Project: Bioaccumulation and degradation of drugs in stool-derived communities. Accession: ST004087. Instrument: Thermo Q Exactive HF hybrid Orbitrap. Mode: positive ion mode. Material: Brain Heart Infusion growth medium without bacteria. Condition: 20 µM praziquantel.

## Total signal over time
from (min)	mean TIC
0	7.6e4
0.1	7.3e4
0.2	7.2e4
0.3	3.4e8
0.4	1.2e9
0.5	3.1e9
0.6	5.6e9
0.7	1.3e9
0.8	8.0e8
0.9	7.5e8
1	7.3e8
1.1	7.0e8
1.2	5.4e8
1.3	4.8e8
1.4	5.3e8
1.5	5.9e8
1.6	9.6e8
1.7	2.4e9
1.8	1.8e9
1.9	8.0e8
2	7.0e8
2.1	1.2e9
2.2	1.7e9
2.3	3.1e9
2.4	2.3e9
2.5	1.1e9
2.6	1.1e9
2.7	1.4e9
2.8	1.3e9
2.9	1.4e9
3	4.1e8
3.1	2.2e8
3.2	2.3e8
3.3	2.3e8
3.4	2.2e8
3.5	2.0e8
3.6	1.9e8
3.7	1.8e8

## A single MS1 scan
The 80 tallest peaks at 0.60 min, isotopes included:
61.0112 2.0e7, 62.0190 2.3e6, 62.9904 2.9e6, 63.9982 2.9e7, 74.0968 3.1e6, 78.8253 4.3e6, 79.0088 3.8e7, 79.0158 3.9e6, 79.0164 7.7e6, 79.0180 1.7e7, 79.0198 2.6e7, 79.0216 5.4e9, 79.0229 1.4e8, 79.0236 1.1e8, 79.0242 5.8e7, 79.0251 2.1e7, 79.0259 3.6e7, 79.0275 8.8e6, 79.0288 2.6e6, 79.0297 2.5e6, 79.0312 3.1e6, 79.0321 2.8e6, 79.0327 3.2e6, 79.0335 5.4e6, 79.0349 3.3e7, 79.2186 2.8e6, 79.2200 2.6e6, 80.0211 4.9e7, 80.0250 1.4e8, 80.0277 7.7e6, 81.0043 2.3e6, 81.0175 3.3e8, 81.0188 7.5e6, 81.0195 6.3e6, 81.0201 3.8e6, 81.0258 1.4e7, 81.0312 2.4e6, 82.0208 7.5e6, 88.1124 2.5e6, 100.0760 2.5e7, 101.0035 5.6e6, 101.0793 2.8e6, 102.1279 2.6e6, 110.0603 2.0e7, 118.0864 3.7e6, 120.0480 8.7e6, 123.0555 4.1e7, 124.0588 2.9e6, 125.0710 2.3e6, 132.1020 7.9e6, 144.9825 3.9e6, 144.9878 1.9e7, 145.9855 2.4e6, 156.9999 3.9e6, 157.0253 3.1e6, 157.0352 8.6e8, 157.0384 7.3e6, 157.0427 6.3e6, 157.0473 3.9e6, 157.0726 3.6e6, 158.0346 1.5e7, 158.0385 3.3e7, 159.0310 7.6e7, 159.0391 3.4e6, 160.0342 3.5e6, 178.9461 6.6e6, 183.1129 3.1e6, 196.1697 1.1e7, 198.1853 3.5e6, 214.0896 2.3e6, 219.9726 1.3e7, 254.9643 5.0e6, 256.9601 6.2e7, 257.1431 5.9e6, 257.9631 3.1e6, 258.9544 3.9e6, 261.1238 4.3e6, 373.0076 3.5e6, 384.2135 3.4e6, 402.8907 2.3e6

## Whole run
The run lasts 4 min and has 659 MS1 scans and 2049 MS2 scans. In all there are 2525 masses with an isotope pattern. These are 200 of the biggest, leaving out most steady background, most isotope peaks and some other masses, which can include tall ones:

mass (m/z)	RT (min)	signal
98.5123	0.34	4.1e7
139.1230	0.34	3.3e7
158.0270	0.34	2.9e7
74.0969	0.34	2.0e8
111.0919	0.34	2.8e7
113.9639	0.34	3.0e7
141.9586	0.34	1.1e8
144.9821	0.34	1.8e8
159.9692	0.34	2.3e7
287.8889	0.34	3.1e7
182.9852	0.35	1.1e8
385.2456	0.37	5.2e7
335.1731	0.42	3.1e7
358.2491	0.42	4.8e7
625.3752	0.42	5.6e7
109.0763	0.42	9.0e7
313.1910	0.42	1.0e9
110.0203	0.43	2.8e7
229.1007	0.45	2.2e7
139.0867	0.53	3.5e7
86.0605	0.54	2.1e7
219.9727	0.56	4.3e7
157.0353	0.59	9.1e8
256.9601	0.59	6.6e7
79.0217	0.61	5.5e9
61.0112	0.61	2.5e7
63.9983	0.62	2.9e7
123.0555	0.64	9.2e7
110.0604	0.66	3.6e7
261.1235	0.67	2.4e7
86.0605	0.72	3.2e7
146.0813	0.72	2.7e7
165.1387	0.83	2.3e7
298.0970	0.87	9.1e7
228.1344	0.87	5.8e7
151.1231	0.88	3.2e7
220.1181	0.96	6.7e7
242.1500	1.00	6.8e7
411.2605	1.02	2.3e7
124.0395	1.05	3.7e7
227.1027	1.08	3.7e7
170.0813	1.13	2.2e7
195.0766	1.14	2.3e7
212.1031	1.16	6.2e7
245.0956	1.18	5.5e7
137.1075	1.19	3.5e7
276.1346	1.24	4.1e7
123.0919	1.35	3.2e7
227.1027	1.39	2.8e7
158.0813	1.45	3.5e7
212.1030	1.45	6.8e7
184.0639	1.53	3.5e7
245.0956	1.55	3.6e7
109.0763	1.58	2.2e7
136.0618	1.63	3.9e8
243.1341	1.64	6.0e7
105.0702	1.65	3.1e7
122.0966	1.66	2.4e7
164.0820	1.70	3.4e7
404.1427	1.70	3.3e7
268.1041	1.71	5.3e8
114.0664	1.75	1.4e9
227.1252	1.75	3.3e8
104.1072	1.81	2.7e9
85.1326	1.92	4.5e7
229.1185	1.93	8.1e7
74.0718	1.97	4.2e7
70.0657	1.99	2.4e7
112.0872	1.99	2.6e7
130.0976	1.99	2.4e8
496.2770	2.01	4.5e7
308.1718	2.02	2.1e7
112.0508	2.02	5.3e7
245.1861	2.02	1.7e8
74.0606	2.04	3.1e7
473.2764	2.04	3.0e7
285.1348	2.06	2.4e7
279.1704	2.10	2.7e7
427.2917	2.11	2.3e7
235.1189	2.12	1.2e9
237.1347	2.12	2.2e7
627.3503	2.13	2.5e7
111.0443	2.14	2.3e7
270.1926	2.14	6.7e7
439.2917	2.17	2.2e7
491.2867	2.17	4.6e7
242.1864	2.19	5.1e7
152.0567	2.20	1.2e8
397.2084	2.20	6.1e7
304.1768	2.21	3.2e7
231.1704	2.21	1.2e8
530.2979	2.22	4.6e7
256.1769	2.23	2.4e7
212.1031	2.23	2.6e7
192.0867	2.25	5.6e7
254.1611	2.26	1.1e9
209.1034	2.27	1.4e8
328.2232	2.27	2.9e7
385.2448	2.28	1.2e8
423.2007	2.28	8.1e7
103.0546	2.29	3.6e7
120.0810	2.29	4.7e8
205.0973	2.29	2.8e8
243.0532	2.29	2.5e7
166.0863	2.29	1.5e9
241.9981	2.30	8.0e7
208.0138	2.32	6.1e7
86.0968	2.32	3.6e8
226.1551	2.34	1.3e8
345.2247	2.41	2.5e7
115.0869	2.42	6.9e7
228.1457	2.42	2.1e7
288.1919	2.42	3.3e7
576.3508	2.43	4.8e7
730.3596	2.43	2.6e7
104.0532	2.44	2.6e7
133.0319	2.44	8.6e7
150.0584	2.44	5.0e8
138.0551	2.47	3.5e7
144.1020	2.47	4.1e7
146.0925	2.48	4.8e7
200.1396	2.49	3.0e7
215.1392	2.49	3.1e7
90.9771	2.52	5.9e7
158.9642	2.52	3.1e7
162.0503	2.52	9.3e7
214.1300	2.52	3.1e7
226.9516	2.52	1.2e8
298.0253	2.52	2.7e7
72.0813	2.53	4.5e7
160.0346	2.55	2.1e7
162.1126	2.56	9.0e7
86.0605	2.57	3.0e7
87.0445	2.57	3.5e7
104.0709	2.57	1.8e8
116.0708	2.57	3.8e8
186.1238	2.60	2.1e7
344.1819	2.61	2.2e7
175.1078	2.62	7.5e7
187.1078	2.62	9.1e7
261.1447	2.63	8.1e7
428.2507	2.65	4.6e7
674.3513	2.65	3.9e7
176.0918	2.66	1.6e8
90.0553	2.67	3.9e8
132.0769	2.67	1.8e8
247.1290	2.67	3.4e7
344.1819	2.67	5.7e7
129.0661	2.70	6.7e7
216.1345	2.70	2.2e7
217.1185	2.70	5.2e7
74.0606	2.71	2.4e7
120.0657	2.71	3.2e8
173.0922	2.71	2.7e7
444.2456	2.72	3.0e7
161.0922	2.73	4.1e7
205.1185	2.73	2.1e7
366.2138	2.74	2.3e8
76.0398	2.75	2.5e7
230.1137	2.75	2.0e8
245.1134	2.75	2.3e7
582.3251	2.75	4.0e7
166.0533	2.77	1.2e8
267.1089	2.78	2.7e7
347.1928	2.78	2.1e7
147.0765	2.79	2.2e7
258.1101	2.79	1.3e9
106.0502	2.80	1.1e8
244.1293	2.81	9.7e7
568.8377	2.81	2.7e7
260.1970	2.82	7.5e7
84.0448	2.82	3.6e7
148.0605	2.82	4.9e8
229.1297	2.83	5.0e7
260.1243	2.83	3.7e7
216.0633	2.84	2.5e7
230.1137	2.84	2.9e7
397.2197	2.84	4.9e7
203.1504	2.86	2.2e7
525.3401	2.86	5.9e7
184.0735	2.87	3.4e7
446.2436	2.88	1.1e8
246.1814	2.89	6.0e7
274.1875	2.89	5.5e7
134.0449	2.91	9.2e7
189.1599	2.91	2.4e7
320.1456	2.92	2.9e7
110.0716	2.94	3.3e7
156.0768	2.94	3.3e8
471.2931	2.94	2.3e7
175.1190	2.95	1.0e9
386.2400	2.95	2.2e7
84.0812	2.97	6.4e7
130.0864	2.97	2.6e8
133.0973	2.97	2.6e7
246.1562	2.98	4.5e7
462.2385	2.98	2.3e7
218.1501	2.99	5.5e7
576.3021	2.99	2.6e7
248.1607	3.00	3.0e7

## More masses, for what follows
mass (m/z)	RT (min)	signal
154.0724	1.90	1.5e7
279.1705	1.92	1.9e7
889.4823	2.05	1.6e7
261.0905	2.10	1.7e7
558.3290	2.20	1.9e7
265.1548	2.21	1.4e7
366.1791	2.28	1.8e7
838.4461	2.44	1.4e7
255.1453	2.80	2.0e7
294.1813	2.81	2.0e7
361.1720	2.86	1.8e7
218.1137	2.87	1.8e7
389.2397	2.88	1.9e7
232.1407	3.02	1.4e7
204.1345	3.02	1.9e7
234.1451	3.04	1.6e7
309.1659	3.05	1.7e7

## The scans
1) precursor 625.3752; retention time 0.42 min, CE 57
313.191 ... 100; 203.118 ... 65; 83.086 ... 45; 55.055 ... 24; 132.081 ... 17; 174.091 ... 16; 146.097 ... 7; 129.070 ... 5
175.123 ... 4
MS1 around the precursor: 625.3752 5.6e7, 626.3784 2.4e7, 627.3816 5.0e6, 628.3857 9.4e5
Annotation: praziquantel, O=C(C1CCCCC1)N1CC(=O)N2CCc3ccccc3C2C1; C19H24N2O2, [2M+H]+. No standard was run. Confidence 0.90. Likely class: Tetrahydroisoquinolines. Another ion of the same compound would help confirm this.
Annotated peaks: m/z 55.055 C4H7+ | m/z 83.086 C6H11+ (piece *C1CCCCC1) | m/z 129.070 C10H9+ | m/z 132.081 C9H10N+ | m/z 146.097 C10H12N+ | m/z 174.091 C11H12NO+ | m/z 175.123 C11H15N2+ | m/z 203.118 C12H15N2O+ (piece *N1CC(=O)N2CCc3ccccc3C2C1) | m/z 313.191 C19H25N2O2+

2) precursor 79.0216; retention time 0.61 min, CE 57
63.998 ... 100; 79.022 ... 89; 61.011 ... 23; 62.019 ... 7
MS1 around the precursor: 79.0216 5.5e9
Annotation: Dimethyl sulfoxide, C[S+](C)[O-]; C2H6OS, [M+H]+. No standard was run. Confidence 0.90.
Candidates for C2H6OS [M+H]+, with the chance of each: Dimethyl sulfoxide, C[S+](C)[O-], p=0.90 | something else, p=0.10
Annotated peaks: m/z 61.011 C2H5S+ (H2O lost) | m/z 79.022 C2H7OS+ precursor

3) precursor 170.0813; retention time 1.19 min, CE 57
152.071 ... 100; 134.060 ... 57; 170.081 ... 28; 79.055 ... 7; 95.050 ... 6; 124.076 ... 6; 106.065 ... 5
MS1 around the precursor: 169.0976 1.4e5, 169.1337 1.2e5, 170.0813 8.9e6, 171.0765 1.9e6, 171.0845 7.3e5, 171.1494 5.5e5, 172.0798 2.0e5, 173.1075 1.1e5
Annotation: [M+H]+, C8H11NO3, OCc1c(CO)cnc(C)c1O, pyridoxine [level 2]. Belongs to Organoheterocyclic compounds / Pyridines and derivatives.
Annotated peaks: m/z 79.055 C6H7+ (C2H5NO3 lost) | m/z 95.050 C6H7O+ (C2H5NO2 lost) | m/z 106.065 C7H8N+ (CH2O2 + H2O lost) | m/z 124.076 C7H10NO+ (CH2O2 lost) | m/z 134.060 C8H8NO+ (2 H2O lost) | m/z 152.071 C8H10NO2+ (H2O lost) | m/z 170.081 C8H12NO3+ precursor

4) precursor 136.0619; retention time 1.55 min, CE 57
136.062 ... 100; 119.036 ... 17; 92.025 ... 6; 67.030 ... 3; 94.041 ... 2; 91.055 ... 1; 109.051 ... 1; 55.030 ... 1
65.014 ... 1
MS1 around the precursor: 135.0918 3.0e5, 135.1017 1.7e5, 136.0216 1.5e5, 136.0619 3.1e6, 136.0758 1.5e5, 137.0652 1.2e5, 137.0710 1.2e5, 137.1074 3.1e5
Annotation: C5H5N5, seen as [M+H]+. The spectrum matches Adenine, Nc1nc[nH]c2ncnc1-2 (MSI level 2). Belongs to Organoheterocyclic compounds / Imidazopyrimidines.
Annotated peaks: m/z 55.030 C2H3N2+ (C3H3N3 lost) | m/z 65.014 C3HN2+ (C2H5N3 lost) | m/z 67.030 C3H3N2+ (C2H3N3 lost) | m/z 92.025 C4H2N3+ (CH4N2 lost) | m/z 94.041 C4H4N3+ (CH2N2 lost) | m/z 109.051 C4H5N4+ (HCN lost) | m/z 119.036 C5H3N4+ (NH3 lost) | m/z 136.062 C5H6N5+ precursor

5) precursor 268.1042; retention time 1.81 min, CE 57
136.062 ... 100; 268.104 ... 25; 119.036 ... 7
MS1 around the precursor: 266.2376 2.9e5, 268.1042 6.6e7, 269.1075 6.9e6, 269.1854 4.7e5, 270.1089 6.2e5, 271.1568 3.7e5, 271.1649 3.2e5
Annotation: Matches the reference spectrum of Adenosine. Formula C10H13N5O4, ion [M+H]+, structure Nc1ncnc2c1ncn2C1OC(CO)C(O)C1O. Compound class: Nucleosides, nucleotides, and analogues > Purine nucleosides.
Annotated peaks: m/z 119.036 C5H3N4+ | m/z 136.062 C5H6N5+ protonated adenine | m/z 268.104 C10H14N5O4+ precursor

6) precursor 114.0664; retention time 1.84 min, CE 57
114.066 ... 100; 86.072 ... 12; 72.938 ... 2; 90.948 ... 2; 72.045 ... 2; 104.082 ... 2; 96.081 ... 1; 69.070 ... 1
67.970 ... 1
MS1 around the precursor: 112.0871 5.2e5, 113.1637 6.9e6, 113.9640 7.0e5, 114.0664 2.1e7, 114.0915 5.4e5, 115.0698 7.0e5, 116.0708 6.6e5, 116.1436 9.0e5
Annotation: Likely Creatinine, CN1CC(=O)NC1=N (C4H7N3O, [M+H]+). Confidence 0.71.
Candidates, with the chance of each: Creatinine, CN1CC(=O)NC1=N as [M+H]+, p=0.71 | Creatine, CN(CC(=O)O)C(=N)N as [M+H-H2O]+, p=0.07 | something else, p=0.22
Annotated peaks: m/z 72.045 C3H6NO+ (CH2N2 lost) | m/z 86.072 C3H8N3+ (CO lost) | m/z 114.066 C4H8N3O+ precursor

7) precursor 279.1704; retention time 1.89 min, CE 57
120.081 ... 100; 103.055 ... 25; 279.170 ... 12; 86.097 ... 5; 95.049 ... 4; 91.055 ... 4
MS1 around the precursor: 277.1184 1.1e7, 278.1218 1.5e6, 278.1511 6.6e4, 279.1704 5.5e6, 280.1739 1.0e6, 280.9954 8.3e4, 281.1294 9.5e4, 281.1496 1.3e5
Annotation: Tentatively 2-[[(2S)-2-amino-3-phenylpropanoyl]amino]hexanoic acid, CCCCC(NC(=O)C(N)Cc1ccccc1)C(=O)O or a related isomer (C15H22N2O3, [M+H]+). Confidence 0.52. Likely class: Carboxylic acids and derivatives.
Annotated peaks: m/z 86.097 C5H12N+ | m/z 91.055 C7H7+ | m/z 95.049 C6H7O+ | m/z 103.055 C8H7+ | m/z 120.081 C8H10N+ | m/z 279.170 C15H23N2O3+ precursor

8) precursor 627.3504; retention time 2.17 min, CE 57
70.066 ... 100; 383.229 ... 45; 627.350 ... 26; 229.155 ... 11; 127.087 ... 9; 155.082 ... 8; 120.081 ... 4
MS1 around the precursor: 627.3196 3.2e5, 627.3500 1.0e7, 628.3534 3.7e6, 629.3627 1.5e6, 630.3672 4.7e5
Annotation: Likely Isoleucine, L-prolyl-phenylalanyl-prolylglycyl-prolyl-, CCC(C)C(NC(=O)C1CCCN1C(=O)CNC(=O)C1CCCN1C(=O)C(Cc1ccccc1)NC(=O)C1CCCN1)C(=O)O or a close isomer (C32H46N6O7, [M+H]+). Confidence 0.73. Likely class: Polypeptides.
Annotated peaks: m/z 70.066 C4H8N+ | m/z 120.081 C8H10N+ | m/z 127.087 C6H11N2O+ | m/z 155.082 C7H11N2O2+ | m/z 229.155 C11H21N2O3+ | m/z 383.229 C18H31N4O5+ | m/z 627.350 C32H47N6O7+ precursor

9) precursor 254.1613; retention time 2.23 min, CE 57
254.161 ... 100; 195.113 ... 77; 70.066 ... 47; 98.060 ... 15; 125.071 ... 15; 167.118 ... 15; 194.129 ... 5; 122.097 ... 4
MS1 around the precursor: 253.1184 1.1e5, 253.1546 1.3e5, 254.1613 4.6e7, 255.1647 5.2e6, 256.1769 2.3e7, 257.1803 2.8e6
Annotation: Tentatively Verpacamide A, NC(N)=NCCCC1NC(=O)C2CCCN2C1=O or a related isomer (C11H19N5O2, [M+H]+). Confidence 0.65. Likely class: Carboxylic acids and derivatives.
Annotated peaks: m/z 70.066 C4H8N+ | m/z 98.060 C5H8NO+ | m/z 122.097 C8H12N+ | m/z 125.071 C6H9N2O+ | m/z 167.118 C9H15N2O+ (C2H5N3O lost) | m/z 194.129 C10H16N3O+ (CH4N2O lost) | m/z 195.113 C10H15N2O2+ (CH5N3 lost) | m/z 254.161 C11H20N5O2+ precursor

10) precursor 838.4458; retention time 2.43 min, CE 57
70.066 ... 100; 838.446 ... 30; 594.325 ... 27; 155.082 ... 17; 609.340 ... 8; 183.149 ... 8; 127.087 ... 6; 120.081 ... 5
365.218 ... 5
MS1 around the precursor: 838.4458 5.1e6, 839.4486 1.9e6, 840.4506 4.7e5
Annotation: Tentatively CCC(C)C(NC(=O)C1CCCN1C(=O)CNC(=O)C1CCCN1C(=O)C(Cc1ccccc1)NC(=O)C1CCCN1)C(=O)N1CCCC1C(=O)NC(CC(N)=O)C(=O)O or a related isomer (C41H59N9O10, [M+H]+). Confidence 0.50.
Candidates for C41H59N9O10 [M+H]+, with the chance of each: CCC(C)C(NC(=O)C1CCCN1C(=O)CNC(=O)C1CCCN1C(=O)C(Cc1ccccc1)NC(=O)C1CCCN1)C(=O)N1CCCC1C(=O)NC(CC(N)=O)C(=O)O, p=0.42 | CC(C)CC(NC(=O)C1CCCN1C(=O)CNC(=O)C1CCCN1C(=O)C(Cc1ccccc1)NC(=O)C1CCCN1)C(=O)N1CCCC1C(=O)NC(CC(N)=O)C(=O)O (in silico), p=0.03 | something else, p=0.55
Annotated peaks: m/z 70.066 C4H8N+ | m/z 120.081 C8H10N+ | m/z 127.087 C6H11N2O+ | m/z 155.082 C7H11N2O2+ | m/z 183.149 C10H19N2O+ | m/z 594.325 C27H44N7O8+ | m/z 838.446 C41H60N9O10+ precursor

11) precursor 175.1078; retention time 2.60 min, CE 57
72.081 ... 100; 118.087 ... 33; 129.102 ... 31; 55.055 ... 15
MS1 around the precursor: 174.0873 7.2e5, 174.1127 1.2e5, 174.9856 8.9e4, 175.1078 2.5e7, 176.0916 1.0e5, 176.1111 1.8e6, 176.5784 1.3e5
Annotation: C7H14N2O3, seen as [M+H]+. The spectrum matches Gly-Val, CC(C)C(N=C(O)CN)C(=O)O (MSI level 2). (Organic acids and derivatives / Carboxylic acids and derivatives).
Annotated peaks: m/z 55.055 C4H7+ | m/z 72.081 C4H10N+ valine immonium | m/z 118.087 C5H12NO2+ (C2H3NO lost) | m/z 129.102 C6H13N2O+ (CH2O2 lost)

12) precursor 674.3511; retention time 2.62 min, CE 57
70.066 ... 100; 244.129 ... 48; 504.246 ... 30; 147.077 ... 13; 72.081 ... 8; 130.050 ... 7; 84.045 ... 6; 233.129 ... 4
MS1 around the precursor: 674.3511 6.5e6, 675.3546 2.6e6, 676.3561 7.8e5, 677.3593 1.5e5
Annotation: Tentatively CC(N)C(=O)NC(C(=O)N1CCCC1C(=O)NC(Cc1ccc(O)cc1)C(=O)N1CCCC1C(=O)NC(CCC(N)=O)C(=O)O)C(C)C or a related isomer (C32H47N7O9, [M+H]+). Confidence 0.55. Likely class: Carboxylic acids and derivatives.
Annotated peaks: m/z 70.066 C4H8N+ | m/z 72.081 C4H10N+ | m/z 84.045 C4H6NO+ | m/z 130.050 C5H8NO3+ | m/z 147.077 C5H11N2O3+ | m/z 233.129 C13H17N2O2+ | m/z 244.129 C10H18N3O4+ | m/z 504.246 C24H34N5O7+

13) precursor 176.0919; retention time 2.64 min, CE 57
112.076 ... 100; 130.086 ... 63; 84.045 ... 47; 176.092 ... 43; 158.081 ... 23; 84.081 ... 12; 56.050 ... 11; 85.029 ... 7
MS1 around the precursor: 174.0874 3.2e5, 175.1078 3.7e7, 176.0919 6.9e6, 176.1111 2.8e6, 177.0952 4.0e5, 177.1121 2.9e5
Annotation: Level 2: C7H13NO4 | [M+H]+ | CCNC(CCC(=O)O)C(=O)O.
Annotated peaks: m/z 84.045 C4H6NO+ (C3H8O3 lost) | m/z 84.081 C5H10N+ (C2H4O4 lost) | m/z 85.029 C4H5O2+ (C3H9NO2 lost) | m/z 112.076 C6H10NO+ (CH2O2 + H2O lost) | m/z 130.086 C6H12NO2+ (CH2O2 lost) | m/z 158.081 C7H12NO3+ (H2O lost) | m/z 176.092 C7H14NO4+ precursor

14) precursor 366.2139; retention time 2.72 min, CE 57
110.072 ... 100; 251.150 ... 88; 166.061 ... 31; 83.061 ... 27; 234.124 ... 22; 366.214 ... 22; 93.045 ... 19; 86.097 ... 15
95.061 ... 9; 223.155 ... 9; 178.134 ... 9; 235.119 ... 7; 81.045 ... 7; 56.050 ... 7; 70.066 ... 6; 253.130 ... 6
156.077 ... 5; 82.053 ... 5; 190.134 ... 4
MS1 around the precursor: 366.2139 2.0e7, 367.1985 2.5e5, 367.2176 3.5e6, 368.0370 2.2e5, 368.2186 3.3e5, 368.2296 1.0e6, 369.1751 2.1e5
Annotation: Tentatively CC(C)CC(N)C(=O)NC(Cc1cnc[nH]1)C(=O)N1CCCC1C(=O)O or a related isomer (C17H27N5O4, [M+H]+). Confidence 0.52.
Candidates for C17H27N5O4 [M+H]+, with the chance of each: CC(C)CC(N)C(=O)NC(Cc1cnc[nH]1)C(=O)N1CCCC1C(=O)O, p=0.39 | CCC(C)C(N)C(=O)NC(Cc1cnc[nH]1)C(=O)N1CCCC1C(=O)O, p=0.17 | something else, p=0.44
Annotated peaks: m/z 56.050 C3H6N+ | m/z 70.066 C4H8N+ | m/z 81.045 C4H5N2+ | m/z 83.061 C4H7N2+ | m/z 86.097 C5H12N+ | m/z 93.045 C5H5N2+ | m/z 95.061 C5H7N2+ | m/z 110.072 C5H8N3+ | m/z 156.077 C6H10N3O2+ | m/z 166.061 C7H8N3O2+ | m/z 178.134 C10H16N3+ | m/z 190.134 C11H16N3+ | m/z 223.155 C11H19N4O+ | m/z 234.124 C12H16N3O2+ | m/z 235.119 C11H15N4O2+ | m/z 251.150 C12H19N4O2+ | m/z 253.130 C11H17N4O3+ | m/z 366.214 C17H28N5O4+ precursor

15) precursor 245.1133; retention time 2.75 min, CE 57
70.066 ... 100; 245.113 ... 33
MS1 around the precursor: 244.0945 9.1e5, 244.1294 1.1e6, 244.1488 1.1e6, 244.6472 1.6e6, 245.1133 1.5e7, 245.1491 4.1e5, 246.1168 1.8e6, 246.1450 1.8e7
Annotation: Likely Prolylglutamic acid, O=C(O)CCC(NC(=O)C1CCCN1)C(=O)O or a close isomer (C10H16N2O5, [M+H]+). Confidence 0.80. Likely class: Carboxylic acids and derivatives.
Annotated peaks: m/z 70.066 C4H8N+ | m/z 245.113 C10H17N2O5+ precursor

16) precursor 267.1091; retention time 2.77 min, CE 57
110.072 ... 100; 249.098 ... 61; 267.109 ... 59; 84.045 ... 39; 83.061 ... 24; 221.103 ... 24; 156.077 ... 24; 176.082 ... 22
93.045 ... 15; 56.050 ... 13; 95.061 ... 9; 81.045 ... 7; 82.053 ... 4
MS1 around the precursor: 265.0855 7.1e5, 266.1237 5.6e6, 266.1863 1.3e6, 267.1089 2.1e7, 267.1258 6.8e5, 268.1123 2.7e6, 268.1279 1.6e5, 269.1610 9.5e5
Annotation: Tentatively O=C1CCC(C(=O)NC(Cc2cnc[nH]2)C(=O)O)N1 or a related isomer (C11H14N4O4, [M+H]+). Confidence 0.62. Likely class: Carboxylic acids and derivatives.
Annotated peaks: m/z 56.050 C3H6N+ | m/z 81.045 C4H5N2+ | m/z 83.061 C4H7N2+ | m/z 84.045 C4H6NO+ | m/z 93.045 C5H5N2+ | m/z 95.061 C5H7N2+ | m/z 110.072 C5H8N3+ | m/z 156.077 C6H10N3O2+ | m/z 176.082 C9H10N3O+ (C2H5NO3 lost) | m/z 221.103 C10H13N4O2+ (CH2O2 lost) | m/z 267.109 C11H15N4O4+ precursor

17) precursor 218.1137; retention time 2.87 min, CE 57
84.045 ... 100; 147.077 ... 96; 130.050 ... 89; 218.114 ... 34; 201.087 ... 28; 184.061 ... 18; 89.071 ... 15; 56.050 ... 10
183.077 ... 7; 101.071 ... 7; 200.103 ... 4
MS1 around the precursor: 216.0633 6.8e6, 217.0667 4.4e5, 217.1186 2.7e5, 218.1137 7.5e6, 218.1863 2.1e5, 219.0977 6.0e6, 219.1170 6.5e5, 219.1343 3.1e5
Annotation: Tentatively Alanyl-l-glutamine, CC(N)C(=O)NC(CCC(N)=O)C(=O)O or a related isomer (C8H15N3O4, [M+H]+). Confidence 0.66. Likely class: Carboxylic acids and derivatives.
Annotated peaks: m/z 56.050 C3H6N+ | m/z 84.045 C4H6NO+ | m/z 89.071 C3H9N2O+ | m/z 101.071 C4H9N2O+ | m/z 130.050 C5H8NO3+ (C3H8N2O lost) | m/z 147.077 C5H11N2O3+ (C3H5NO lost) | m/z 183.077 C8H11N2O3+ (H2O + NH3 lost) | m/z 200.103 C8H14N3O3+ (H2O lost) | m/z 201.087 C8H13N2O4+ (NH3 lost) | m/z 218.114 C8H16N3O4+ precursor

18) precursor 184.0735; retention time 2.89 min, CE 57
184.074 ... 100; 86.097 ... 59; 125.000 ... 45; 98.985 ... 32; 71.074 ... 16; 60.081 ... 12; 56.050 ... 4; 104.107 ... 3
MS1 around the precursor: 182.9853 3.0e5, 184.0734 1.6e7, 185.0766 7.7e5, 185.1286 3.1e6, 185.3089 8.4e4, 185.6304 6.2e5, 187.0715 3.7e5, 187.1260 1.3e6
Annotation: [M]+, C5H15NO4P, C[N+](C)(C)CCOP(=O)(O)O, Phosphocholine [level 2]. Class: Organic nitrogen compounds / Organonitrogen compounds.
Annotated peaks: m/z 56.050 C3H6N+ | m/z 60.081 C3H10N+ protonated trimethylamine | m/z 86.097 C5H12N+ (H3PO4 lost) | m/z 98.985 H4O4P+ (C5H11N lost) | m/z 104.107 C5H14NO+ choline | m/z 125.000 C2H6O4P+ (C3H9N lost) | m/z 184.074 C5H15NO4P+ precursor

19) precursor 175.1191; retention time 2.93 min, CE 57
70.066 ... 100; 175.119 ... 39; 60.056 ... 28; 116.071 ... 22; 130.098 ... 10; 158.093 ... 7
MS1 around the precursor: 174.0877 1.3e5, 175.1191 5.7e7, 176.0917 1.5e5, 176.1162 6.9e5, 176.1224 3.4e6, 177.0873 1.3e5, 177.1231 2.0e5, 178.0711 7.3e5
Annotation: [M+H]+, C6H14N4O2, N=C(N)NCCCC(N)C(=O)O, Arginine [level 2]. (Organic acids and derivatives / Carboxylic acids and derivatives).
Annotated peaks: m/z 70.066 C4H8N+ | m/z 116.071 C5H10NO2+ (piece *CCCC(N)C(=O)O) | m/z 130.098 C5H12N3O+ (CH3NO lost) | m/z 158.093 C6H12N3O2+ (NH3 lost) | m/z 175.119 C6H15N4O2+ precursor

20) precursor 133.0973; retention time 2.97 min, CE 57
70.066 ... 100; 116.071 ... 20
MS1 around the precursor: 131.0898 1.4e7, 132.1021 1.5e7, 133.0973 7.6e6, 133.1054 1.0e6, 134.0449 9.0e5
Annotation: Likely Ornithine, NCCCC(N)C(=O)O (C5H12N2O2, [M+H]+). Confidence 0.83. Likely class: Carboxylic acids and derivatives.
Candidates for C5H12N2O2 [M+H]+, with the chance of each: Ornithine, NCCCC(N)C(=O)O, p=0.83 | something else, p=0.17
Annotated peaks: m/z 70.066 C4H8N+ (CH5NO2 lost) | m/z 116.071 C5H10NO2+ (NH3 lost)

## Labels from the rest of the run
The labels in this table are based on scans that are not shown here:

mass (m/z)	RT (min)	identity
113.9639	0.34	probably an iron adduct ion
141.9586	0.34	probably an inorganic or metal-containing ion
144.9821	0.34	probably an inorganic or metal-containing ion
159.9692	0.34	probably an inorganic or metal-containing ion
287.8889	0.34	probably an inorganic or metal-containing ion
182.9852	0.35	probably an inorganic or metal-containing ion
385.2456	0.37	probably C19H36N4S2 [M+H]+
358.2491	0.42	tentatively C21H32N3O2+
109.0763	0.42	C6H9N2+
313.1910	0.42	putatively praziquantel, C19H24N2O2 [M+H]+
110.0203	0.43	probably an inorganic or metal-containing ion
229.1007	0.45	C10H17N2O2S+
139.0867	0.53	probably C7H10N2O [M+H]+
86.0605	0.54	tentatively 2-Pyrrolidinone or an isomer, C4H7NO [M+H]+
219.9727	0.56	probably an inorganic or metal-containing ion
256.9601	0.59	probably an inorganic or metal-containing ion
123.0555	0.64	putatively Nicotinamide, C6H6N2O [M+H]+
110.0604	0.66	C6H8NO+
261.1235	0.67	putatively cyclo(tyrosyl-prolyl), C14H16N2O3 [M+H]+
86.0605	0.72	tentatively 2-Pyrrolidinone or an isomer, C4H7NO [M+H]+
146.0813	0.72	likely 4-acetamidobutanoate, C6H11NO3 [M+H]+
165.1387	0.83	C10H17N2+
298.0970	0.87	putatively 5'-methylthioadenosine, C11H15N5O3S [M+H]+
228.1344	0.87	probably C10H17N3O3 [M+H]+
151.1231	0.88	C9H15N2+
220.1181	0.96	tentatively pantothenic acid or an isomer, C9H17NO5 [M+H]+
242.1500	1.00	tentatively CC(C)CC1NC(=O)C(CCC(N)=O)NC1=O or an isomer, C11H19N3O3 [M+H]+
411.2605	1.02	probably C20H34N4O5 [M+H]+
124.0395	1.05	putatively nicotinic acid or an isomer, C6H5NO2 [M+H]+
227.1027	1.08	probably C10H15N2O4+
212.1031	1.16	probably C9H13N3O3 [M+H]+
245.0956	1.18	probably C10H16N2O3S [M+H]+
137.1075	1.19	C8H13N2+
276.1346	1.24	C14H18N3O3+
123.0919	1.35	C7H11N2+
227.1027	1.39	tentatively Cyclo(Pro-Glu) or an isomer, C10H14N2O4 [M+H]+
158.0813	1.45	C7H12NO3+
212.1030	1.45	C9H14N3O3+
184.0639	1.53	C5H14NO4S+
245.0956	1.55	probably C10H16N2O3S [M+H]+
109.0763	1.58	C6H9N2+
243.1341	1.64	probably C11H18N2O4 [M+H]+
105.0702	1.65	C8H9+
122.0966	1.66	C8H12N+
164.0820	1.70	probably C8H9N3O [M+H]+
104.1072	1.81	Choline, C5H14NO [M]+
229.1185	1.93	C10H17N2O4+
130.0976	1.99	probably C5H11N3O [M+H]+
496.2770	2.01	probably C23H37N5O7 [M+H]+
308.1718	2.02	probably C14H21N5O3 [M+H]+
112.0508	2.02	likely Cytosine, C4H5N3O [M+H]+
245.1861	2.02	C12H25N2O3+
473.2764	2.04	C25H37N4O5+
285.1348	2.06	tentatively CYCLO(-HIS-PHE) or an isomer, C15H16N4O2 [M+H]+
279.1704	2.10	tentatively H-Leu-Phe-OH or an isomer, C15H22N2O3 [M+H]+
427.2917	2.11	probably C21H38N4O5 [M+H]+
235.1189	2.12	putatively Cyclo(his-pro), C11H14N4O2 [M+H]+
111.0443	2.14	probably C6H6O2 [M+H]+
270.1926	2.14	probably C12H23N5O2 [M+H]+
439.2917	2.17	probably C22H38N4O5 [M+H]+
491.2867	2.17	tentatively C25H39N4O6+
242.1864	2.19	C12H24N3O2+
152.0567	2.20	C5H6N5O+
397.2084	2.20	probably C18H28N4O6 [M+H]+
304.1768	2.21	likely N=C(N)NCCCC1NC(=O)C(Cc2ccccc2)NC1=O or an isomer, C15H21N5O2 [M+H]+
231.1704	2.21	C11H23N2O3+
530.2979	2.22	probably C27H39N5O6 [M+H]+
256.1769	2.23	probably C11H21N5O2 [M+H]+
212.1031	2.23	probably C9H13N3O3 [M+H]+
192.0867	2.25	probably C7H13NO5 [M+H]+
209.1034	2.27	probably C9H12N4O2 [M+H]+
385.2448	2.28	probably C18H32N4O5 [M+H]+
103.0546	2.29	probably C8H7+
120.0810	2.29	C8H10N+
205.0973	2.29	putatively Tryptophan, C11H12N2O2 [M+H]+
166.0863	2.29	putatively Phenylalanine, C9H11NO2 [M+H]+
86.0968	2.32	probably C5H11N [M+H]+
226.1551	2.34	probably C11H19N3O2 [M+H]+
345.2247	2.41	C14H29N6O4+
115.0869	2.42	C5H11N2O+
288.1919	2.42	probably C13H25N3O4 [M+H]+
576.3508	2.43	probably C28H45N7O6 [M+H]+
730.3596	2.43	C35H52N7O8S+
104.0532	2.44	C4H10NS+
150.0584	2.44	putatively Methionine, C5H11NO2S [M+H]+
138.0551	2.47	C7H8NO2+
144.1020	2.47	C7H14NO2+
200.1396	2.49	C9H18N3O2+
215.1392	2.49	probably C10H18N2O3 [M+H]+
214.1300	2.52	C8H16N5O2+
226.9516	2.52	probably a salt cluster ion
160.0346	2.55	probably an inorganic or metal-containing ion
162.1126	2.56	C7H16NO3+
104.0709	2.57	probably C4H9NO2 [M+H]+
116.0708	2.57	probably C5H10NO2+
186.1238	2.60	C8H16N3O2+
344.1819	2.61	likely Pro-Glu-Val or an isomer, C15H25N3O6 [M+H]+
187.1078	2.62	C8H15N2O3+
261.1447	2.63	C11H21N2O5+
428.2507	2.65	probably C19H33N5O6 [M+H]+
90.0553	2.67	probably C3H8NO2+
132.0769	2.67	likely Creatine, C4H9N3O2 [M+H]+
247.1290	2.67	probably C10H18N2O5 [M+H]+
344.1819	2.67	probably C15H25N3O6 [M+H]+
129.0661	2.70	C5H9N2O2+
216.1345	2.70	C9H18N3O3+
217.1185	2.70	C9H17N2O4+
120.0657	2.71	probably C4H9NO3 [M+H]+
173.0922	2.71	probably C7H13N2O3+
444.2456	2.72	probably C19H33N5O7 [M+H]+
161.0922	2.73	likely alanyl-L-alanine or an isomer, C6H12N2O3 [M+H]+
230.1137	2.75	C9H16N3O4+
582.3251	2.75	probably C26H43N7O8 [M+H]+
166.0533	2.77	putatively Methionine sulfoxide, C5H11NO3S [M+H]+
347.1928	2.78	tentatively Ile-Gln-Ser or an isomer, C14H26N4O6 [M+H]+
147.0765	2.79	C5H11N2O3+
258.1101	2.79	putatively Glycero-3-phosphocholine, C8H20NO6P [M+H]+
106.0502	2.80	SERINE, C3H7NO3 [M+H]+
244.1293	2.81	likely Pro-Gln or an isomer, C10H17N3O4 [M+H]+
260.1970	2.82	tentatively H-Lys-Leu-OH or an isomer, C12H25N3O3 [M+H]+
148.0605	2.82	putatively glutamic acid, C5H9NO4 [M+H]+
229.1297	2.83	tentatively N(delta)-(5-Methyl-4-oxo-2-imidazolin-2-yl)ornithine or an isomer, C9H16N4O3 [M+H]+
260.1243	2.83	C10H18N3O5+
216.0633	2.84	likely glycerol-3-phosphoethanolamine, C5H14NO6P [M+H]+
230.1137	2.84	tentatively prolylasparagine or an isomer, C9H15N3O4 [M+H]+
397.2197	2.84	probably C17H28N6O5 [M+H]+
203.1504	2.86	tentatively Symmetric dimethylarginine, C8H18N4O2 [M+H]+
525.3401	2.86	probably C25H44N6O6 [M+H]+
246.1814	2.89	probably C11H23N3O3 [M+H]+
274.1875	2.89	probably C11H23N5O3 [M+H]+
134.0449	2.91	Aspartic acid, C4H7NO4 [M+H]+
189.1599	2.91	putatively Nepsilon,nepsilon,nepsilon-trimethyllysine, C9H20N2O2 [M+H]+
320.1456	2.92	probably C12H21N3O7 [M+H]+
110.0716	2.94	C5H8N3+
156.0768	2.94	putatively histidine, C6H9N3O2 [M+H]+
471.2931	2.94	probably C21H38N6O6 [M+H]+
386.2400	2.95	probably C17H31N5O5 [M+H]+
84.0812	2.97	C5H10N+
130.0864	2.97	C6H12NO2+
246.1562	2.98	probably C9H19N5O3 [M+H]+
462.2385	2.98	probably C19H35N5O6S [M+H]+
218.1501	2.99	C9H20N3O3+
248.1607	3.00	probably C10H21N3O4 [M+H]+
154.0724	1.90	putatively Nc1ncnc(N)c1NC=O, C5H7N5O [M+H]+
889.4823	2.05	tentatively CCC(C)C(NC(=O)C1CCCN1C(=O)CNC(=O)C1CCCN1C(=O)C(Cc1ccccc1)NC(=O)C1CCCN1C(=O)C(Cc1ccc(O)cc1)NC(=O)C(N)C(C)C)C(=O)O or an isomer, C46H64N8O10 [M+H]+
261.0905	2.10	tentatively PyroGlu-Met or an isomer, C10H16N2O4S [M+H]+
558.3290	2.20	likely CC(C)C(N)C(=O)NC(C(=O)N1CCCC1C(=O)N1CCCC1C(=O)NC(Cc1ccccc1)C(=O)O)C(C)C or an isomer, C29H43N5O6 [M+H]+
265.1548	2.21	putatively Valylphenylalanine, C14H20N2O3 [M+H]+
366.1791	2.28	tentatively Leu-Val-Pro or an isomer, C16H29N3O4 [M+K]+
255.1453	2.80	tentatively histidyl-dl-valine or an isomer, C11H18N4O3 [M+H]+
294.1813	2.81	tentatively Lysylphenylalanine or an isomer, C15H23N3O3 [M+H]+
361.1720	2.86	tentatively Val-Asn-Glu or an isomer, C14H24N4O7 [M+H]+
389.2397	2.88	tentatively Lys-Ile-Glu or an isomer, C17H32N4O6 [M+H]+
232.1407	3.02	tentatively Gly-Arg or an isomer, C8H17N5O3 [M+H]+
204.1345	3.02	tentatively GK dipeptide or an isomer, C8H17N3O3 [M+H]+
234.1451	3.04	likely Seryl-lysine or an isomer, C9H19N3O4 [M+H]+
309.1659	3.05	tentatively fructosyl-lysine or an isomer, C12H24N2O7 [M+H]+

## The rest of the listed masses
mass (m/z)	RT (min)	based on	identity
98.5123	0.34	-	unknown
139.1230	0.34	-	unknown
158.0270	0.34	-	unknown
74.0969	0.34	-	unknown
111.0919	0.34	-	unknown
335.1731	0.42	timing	probably [M+Na]+ of the molecule that gives 313.1910 (putatively praziquantel)
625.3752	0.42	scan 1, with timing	probably [2M+H]+ of the molecule that gives 313.1910 (putatively praziquantel)
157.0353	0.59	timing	probably [2M+H]+ of the molecule that gives 79.0217 (Dimethyl sulfoxide), usually a lab contaminant
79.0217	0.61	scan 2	Dimethyl sulfoxide, C2H6OS [M+H]+, usually a lab contaminant
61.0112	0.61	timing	probably [M+H-H2O]+ of the molecule that gives 79.0217 (Dimethyl sulfoxide), usually a lab contaminant
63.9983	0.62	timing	probably an in-source fragment of the molecule that gives 79.0217 (Dimethyl sulfoxide), usually a lab contaminant
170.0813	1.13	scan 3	putatively pyridoxine, C8H11NO3 [M+H]+
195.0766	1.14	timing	probably [M+H-NH3]+ of the molecule that gives 212.1031 (C9H13N3O3)
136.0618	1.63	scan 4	putatively Adenine, C5H5N5 [M+H]+
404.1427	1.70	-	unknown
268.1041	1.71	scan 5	putatively Adenosine, C10H13N5O4 [M+H]+
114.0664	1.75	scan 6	likely Creatinine, C4H7N3O [M+H]+
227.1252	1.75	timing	probably [2M+H]+ of the molecule that gives 114.0664 (likely Creatinine)
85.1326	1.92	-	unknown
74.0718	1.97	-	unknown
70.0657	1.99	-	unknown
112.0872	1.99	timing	probably [M+H-H2O]+ of the molecule that gives 130.0976 (C5H11N3O)
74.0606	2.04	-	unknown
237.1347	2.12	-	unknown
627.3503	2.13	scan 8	likely Isoleucine, L-prolyl-phenylalanyl-prolylglycyl-prolyl- or an isomer, C32H46N6O7 [M+H]+
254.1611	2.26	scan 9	tentatively Verpacamide A or an isomer, C11H19N5O2 [M+H]+
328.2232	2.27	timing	probably [M+H]+ of the molecule that gives 366.1791 (tentatively Leu-Val-Pro or an isomer)
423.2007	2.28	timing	probably [M+K]+ of the molecule that gives 385.2448 (C18H32N4O5)
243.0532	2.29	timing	probably [M+K]+ of the molecule that gives 205.0973 (putatively Tryptophan)
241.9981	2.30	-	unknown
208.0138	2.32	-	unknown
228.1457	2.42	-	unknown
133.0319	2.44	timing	probably [M+H-NH3]+ of the molecule that gives 150.0584 (putatively Methionine)
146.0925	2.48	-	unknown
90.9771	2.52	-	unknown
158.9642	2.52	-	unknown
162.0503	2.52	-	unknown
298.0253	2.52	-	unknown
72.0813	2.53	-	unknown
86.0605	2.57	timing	probably [M+H-H2O]+ of the molecule that gives 104.0709 (C4H9NO2)
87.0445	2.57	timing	probably [M+H-NH3]+ of the molecule that gives 104.0709 (C4H9NO2)
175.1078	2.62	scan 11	putatively Gly-Val, C7H14N2O3 [M+H]+
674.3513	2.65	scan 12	tentatively CC(N)C(=O)NC(C(=O)N1CCCC1C(=O)NC(Cc1ccc(O)cc1)C(=O)N1CCCC1C(=O)NC(CCC(N)=O)C(=O)O)C(C)C or an isomer, C32H47N7O9 [M+H]+
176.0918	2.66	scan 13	putatively CCNC(CCC(=O)O)C(=O)O, C7H13NO4 [M+H]+
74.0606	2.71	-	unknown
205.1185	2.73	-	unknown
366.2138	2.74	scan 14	tentatively CC(C)CC(N)C(=O)NC(Cc1cnc[nH]1)C(=O)N1CCCC1C(=O)O or an isomer, C17H27N5O4 [M+H]+
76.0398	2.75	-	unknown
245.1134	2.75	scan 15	likely Prolylglutamic acid or an isomer, C10H16N2O5 [M+H]+
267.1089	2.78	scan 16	tentatively O=C1CCC(C(=O)NC(Cc2cnc[nH]2)C(=O)O)N1 or an isomer, C11H14N4O4 [M+H]+
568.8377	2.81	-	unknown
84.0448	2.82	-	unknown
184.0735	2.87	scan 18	putatively Phosphocholine, C5H15NO4P [M]+
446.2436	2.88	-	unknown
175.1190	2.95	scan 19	putatively Arginine, C6H14N4O2 [M+H]+
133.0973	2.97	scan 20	likely Ornithine, C5H12N2O2 [M+H]+
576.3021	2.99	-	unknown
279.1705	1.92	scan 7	tentatively 2-[[(2S)-2-amino-3-phenylpropanoyl]amino]hexanoic acid or an isomer, C15H22N2O3 [M+H]+
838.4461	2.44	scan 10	tentatively CCC(C)C(NC(=O)C1CCCN1C(=O)CNC(=O)C1CCCN1C(=O)C(Cc1ccccc1)NC(=O)C1CCCN1)C(=O)N1CCCC1C(=O)NC(CC(N)=O)C(=O)O or an isomer, C41H59N9O10 [M+H]+
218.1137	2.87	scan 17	tentatively Alanyl-l-glutamine or an isomer, C8H15N3O4 [M+H]+

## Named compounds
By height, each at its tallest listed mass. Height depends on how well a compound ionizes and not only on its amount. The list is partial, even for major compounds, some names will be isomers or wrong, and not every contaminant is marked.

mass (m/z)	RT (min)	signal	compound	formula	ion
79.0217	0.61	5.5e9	Dimethyl sulfoxide, usually a lab contaminant	C2H6OS	[M+H]+
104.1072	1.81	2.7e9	Choline	C5H14NO	[M]+
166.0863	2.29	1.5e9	putatively Phenylalanine	C9H11NO2	[M+H]+
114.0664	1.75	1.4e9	likely Creatinine	C4H7N3O	[M+H]+
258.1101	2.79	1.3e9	putatively Glycero-3-phosphocholine	C8H20NO6P	[M+H]+
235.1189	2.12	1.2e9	putatively Cyclo(his-pro)	C11H14N4O2	[M+H]+
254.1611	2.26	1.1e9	tentatively Verpacamide A or an isomer	C11H19N5O2	[M+H]+
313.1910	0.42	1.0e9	putatively praziquantel	C19H24N2O2	[M+H]+
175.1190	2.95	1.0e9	putatively Arginine	C6H14N4O2	[M+H]+
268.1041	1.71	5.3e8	putatively Adenosine	C10H13N5O4	[M+H]+
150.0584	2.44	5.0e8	putatively Methionine	C5H11NO2S	[M+H]+
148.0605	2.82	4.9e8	putatively glutamic acid	C5H9NO4	[M+H]+
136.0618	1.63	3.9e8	putatively Adenine	C5H5N5	[M+H]+
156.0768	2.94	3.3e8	putatively histidine	C6H9N3O2	[M+H]+
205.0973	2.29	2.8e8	putatively Tryptophan	C11H12N2O2	[M+H]+
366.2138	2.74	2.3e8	tentatively CC(C)CC(N)C(=O)NC(Cc1cnc[nH]1)C(=O)N1CCCC1C(=O)O or an isomer	C17H27N5O4	[M+H]+
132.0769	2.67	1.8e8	likely Creatine	C4H9N3O2	[M+H]+
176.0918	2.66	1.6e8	putatively CCNC(CCC(=O)O)C(=O)O	C7H13NO4	[M+H]+
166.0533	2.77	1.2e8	putatively Methionine sulfoxide	C5H11NO3S	[M+H]+
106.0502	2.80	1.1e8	SERINE	C3H7NO3	[M+H]+
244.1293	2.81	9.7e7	likely Pro-Gln or an isomer	C10H17N3O4	[M+H]+
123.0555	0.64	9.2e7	putatively Nicotinamide	C6H6N2O	[M+H]+
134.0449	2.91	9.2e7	Aspartic acid	C4H7NO4	[M+H]+
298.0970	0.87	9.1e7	putatively 5'-methylthioadenosine	C11H15N5O3S	[M+H]+
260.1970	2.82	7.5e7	tentatively H-Lys-Leu-OH or an isomer	C12H25N3O3	[M+H]+
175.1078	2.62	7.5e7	putatively Gly-Val	C7H14N2O3	[M+H]+
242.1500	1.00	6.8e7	tentatively CC(C)CC1NC(=O)C(CCC(N)=O)NC1=O or an isomer	C11H19N3O3	[M+H]+
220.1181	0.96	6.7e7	tentatively pantothenic acid or an isomer	C9H17NO5	[M+H]+
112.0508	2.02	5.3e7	likely Cytosine	C4H5N3O	[M+H]+
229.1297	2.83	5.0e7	tentatively N(delta)-(5-Methyl-4-oxo-2-imidazolin-2-yl)ornithine or an isomer	C9H16N4O3	[M+H]+
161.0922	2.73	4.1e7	likely alanyl-L-alanine or an isomer	C6H12N2O3	[M+H]+
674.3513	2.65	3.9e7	tentatively CC(N)C(=O)NC(C(=O)N1CCCC1C(=O)NC(Cc1ccc(O)cc1)C(=O)N1CCCC1C(=O)NC(CCC(N)=O)C(=O)O)C(C)C or an isomer	C32H47N7O9	[M+H]+
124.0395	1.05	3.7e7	putatively nicotinic acid or an isomer	C6H5NO2	[M+H]+
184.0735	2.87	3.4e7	putatively Phosphocholine	C5H15NO4P	[M]+
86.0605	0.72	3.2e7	tentatively 2-Pyrrolidinone or an isomer	C4H7NO	[M+H]+
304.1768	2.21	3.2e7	likely N=C(N)NCCCC1NC(=O)C(Cc2ccccc2)NC1=O or an isomer	C15H21N5O2	[M+H]+
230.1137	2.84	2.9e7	tentatively prolylasparagine or an isomer	C9H15N3O4	[M+H]+
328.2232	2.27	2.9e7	tentatively Leu-Val-Pro or an isomer	C16H29N3O4	probably [M+H]+
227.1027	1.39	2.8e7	tentatively Cyclo(Pro-Glu) or an isomer	C10H14N2O4	[M+H]+
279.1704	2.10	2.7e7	tentatively H-Leu-Phe-OH or an isomer	C15H22N2O3	[M+H]+
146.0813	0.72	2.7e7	likely 4-acetamidobutanoate	C6H11NO3	[M+H]+
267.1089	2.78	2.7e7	tentatively O=C1CCC(C(=O)NC(Cc2cnc[nH]2)C(=O)O)N1 or an isomer	C11H14N4O4	[M+H]+
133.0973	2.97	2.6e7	likely Ornithine	C5H12N2O2	[M+H]+
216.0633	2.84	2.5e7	likely glycerol-3-phosphoethanolamine	C5H14NO6P	[M+H]+
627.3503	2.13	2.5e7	likely Isoleucine, L-prolyl-phenylalanyl-prolylglycyl-prolyl- or an isomer	C32H46N6O7	[M+H]+
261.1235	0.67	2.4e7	putatively cyclo(tyrosyl-prolyl)	C14H16N2O3	[M+H]+
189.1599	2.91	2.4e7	putatively Nepsilon,nepsilon,nepsilon-trimethyllysine	C9H20N2O2	[M+H]+
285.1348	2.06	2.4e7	tentatively CYCLO(-HIS-PHE) or an isomer	C15H16N4O2	[M+H]+
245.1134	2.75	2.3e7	likely Prolylglutamic acid or an isomer	C10H16N2O5	[M+H]+
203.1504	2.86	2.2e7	tentatively Symmetric dimethylarginine	C8H18N4O2	[M+H]+
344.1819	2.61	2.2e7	likely Pro-Glu-Val or an isomer	C15H25N3O6	[M+H]+
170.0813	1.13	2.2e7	putatively pyridoxine	C8H11NO3	[M+H]+
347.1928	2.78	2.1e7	tentatively Ile-Gln-Ser or an isomer	C14H26N4O6	[M+H]+
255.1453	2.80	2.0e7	tentatively histidyl-dl-valine or an isomer	C11H18N4O3	[M+H]+
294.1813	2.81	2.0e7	tentatively Lysylphenylalanine or an isomer	C15H23N3O3	[M+H]+
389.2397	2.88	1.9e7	tentatively Lys-Ile-Glu or an isomer	C17H32N4O6	[M+H]+
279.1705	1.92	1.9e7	tentatively 2-[[(2S)-2-amino-3-phenylpropanoyl]amino]hexanoic acid or an isomer	C15H22N2O3	[M+H]+
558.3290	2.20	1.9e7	likely CC(C)C(N)C(=O)NC(C(=O)N1CCCC1C(=O)N1CCCC1C(=O)NC(Cc1ccccc1)C(=O)O)C(C)C or an isomer	C29H43N5O6	[M+H]+
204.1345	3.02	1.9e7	tentatively GK dipeptide or an isomer	C8H17N3O3	[M+H]+
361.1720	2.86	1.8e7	tentatively Val-Asn-Glu or an isomer	C14H24N4O7	[M+H]+
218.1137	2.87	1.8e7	tentatively Alanyl-l-glutamine or an isomer	C8H15N3O4	[M+H]+
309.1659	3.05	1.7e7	tentatively fructosyl-lysine or an isomer	C12H24N2O7	[M+H]+
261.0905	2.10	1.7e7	tentatively PyroGlu-Met or an isomer	C10H16N2O4S	[M+H]+
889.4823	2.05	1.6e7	tentatively CCC(C)C(NC(=O)C1CCCN1C(=O)CNC(=O)C1CCCN1C(=O)C(Cc1ccccc1)NC(=O)C1CCCN1C(=O)C(Cc1ccc(O)cc1)NC(=O)C(N)C(C)C)C(=O)O or an isomer	C46H64N8O10	[M+H]+
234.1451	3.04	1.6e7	likely Seryl-lysine or an isomer	C9H19N3O4	[M+H]+
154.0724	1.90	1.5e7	putatively Nc1ncnc(N)c1NC=O	C5H7N5O	[M+H]+
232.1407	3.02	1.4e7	tentatively Gly-Arg or an isomer	C8H17N5O3	[M+H]+
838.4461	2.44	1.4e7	tentatively CCC(C)C(NC(=O)C1CCCN1C(=O)CNC(=O)C1CCCN1C(=O)C(Cc1ccccc1)NC(=O)C1CCCN1)C(=O)N1CCCC1C(=O)NC(CC(N)=O)C(=O)O or an isomer	C41H59N9O10	[M+H]+
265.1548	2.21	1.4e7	putatively Valylphenylalanine	C14H20N2O3	[M+H]+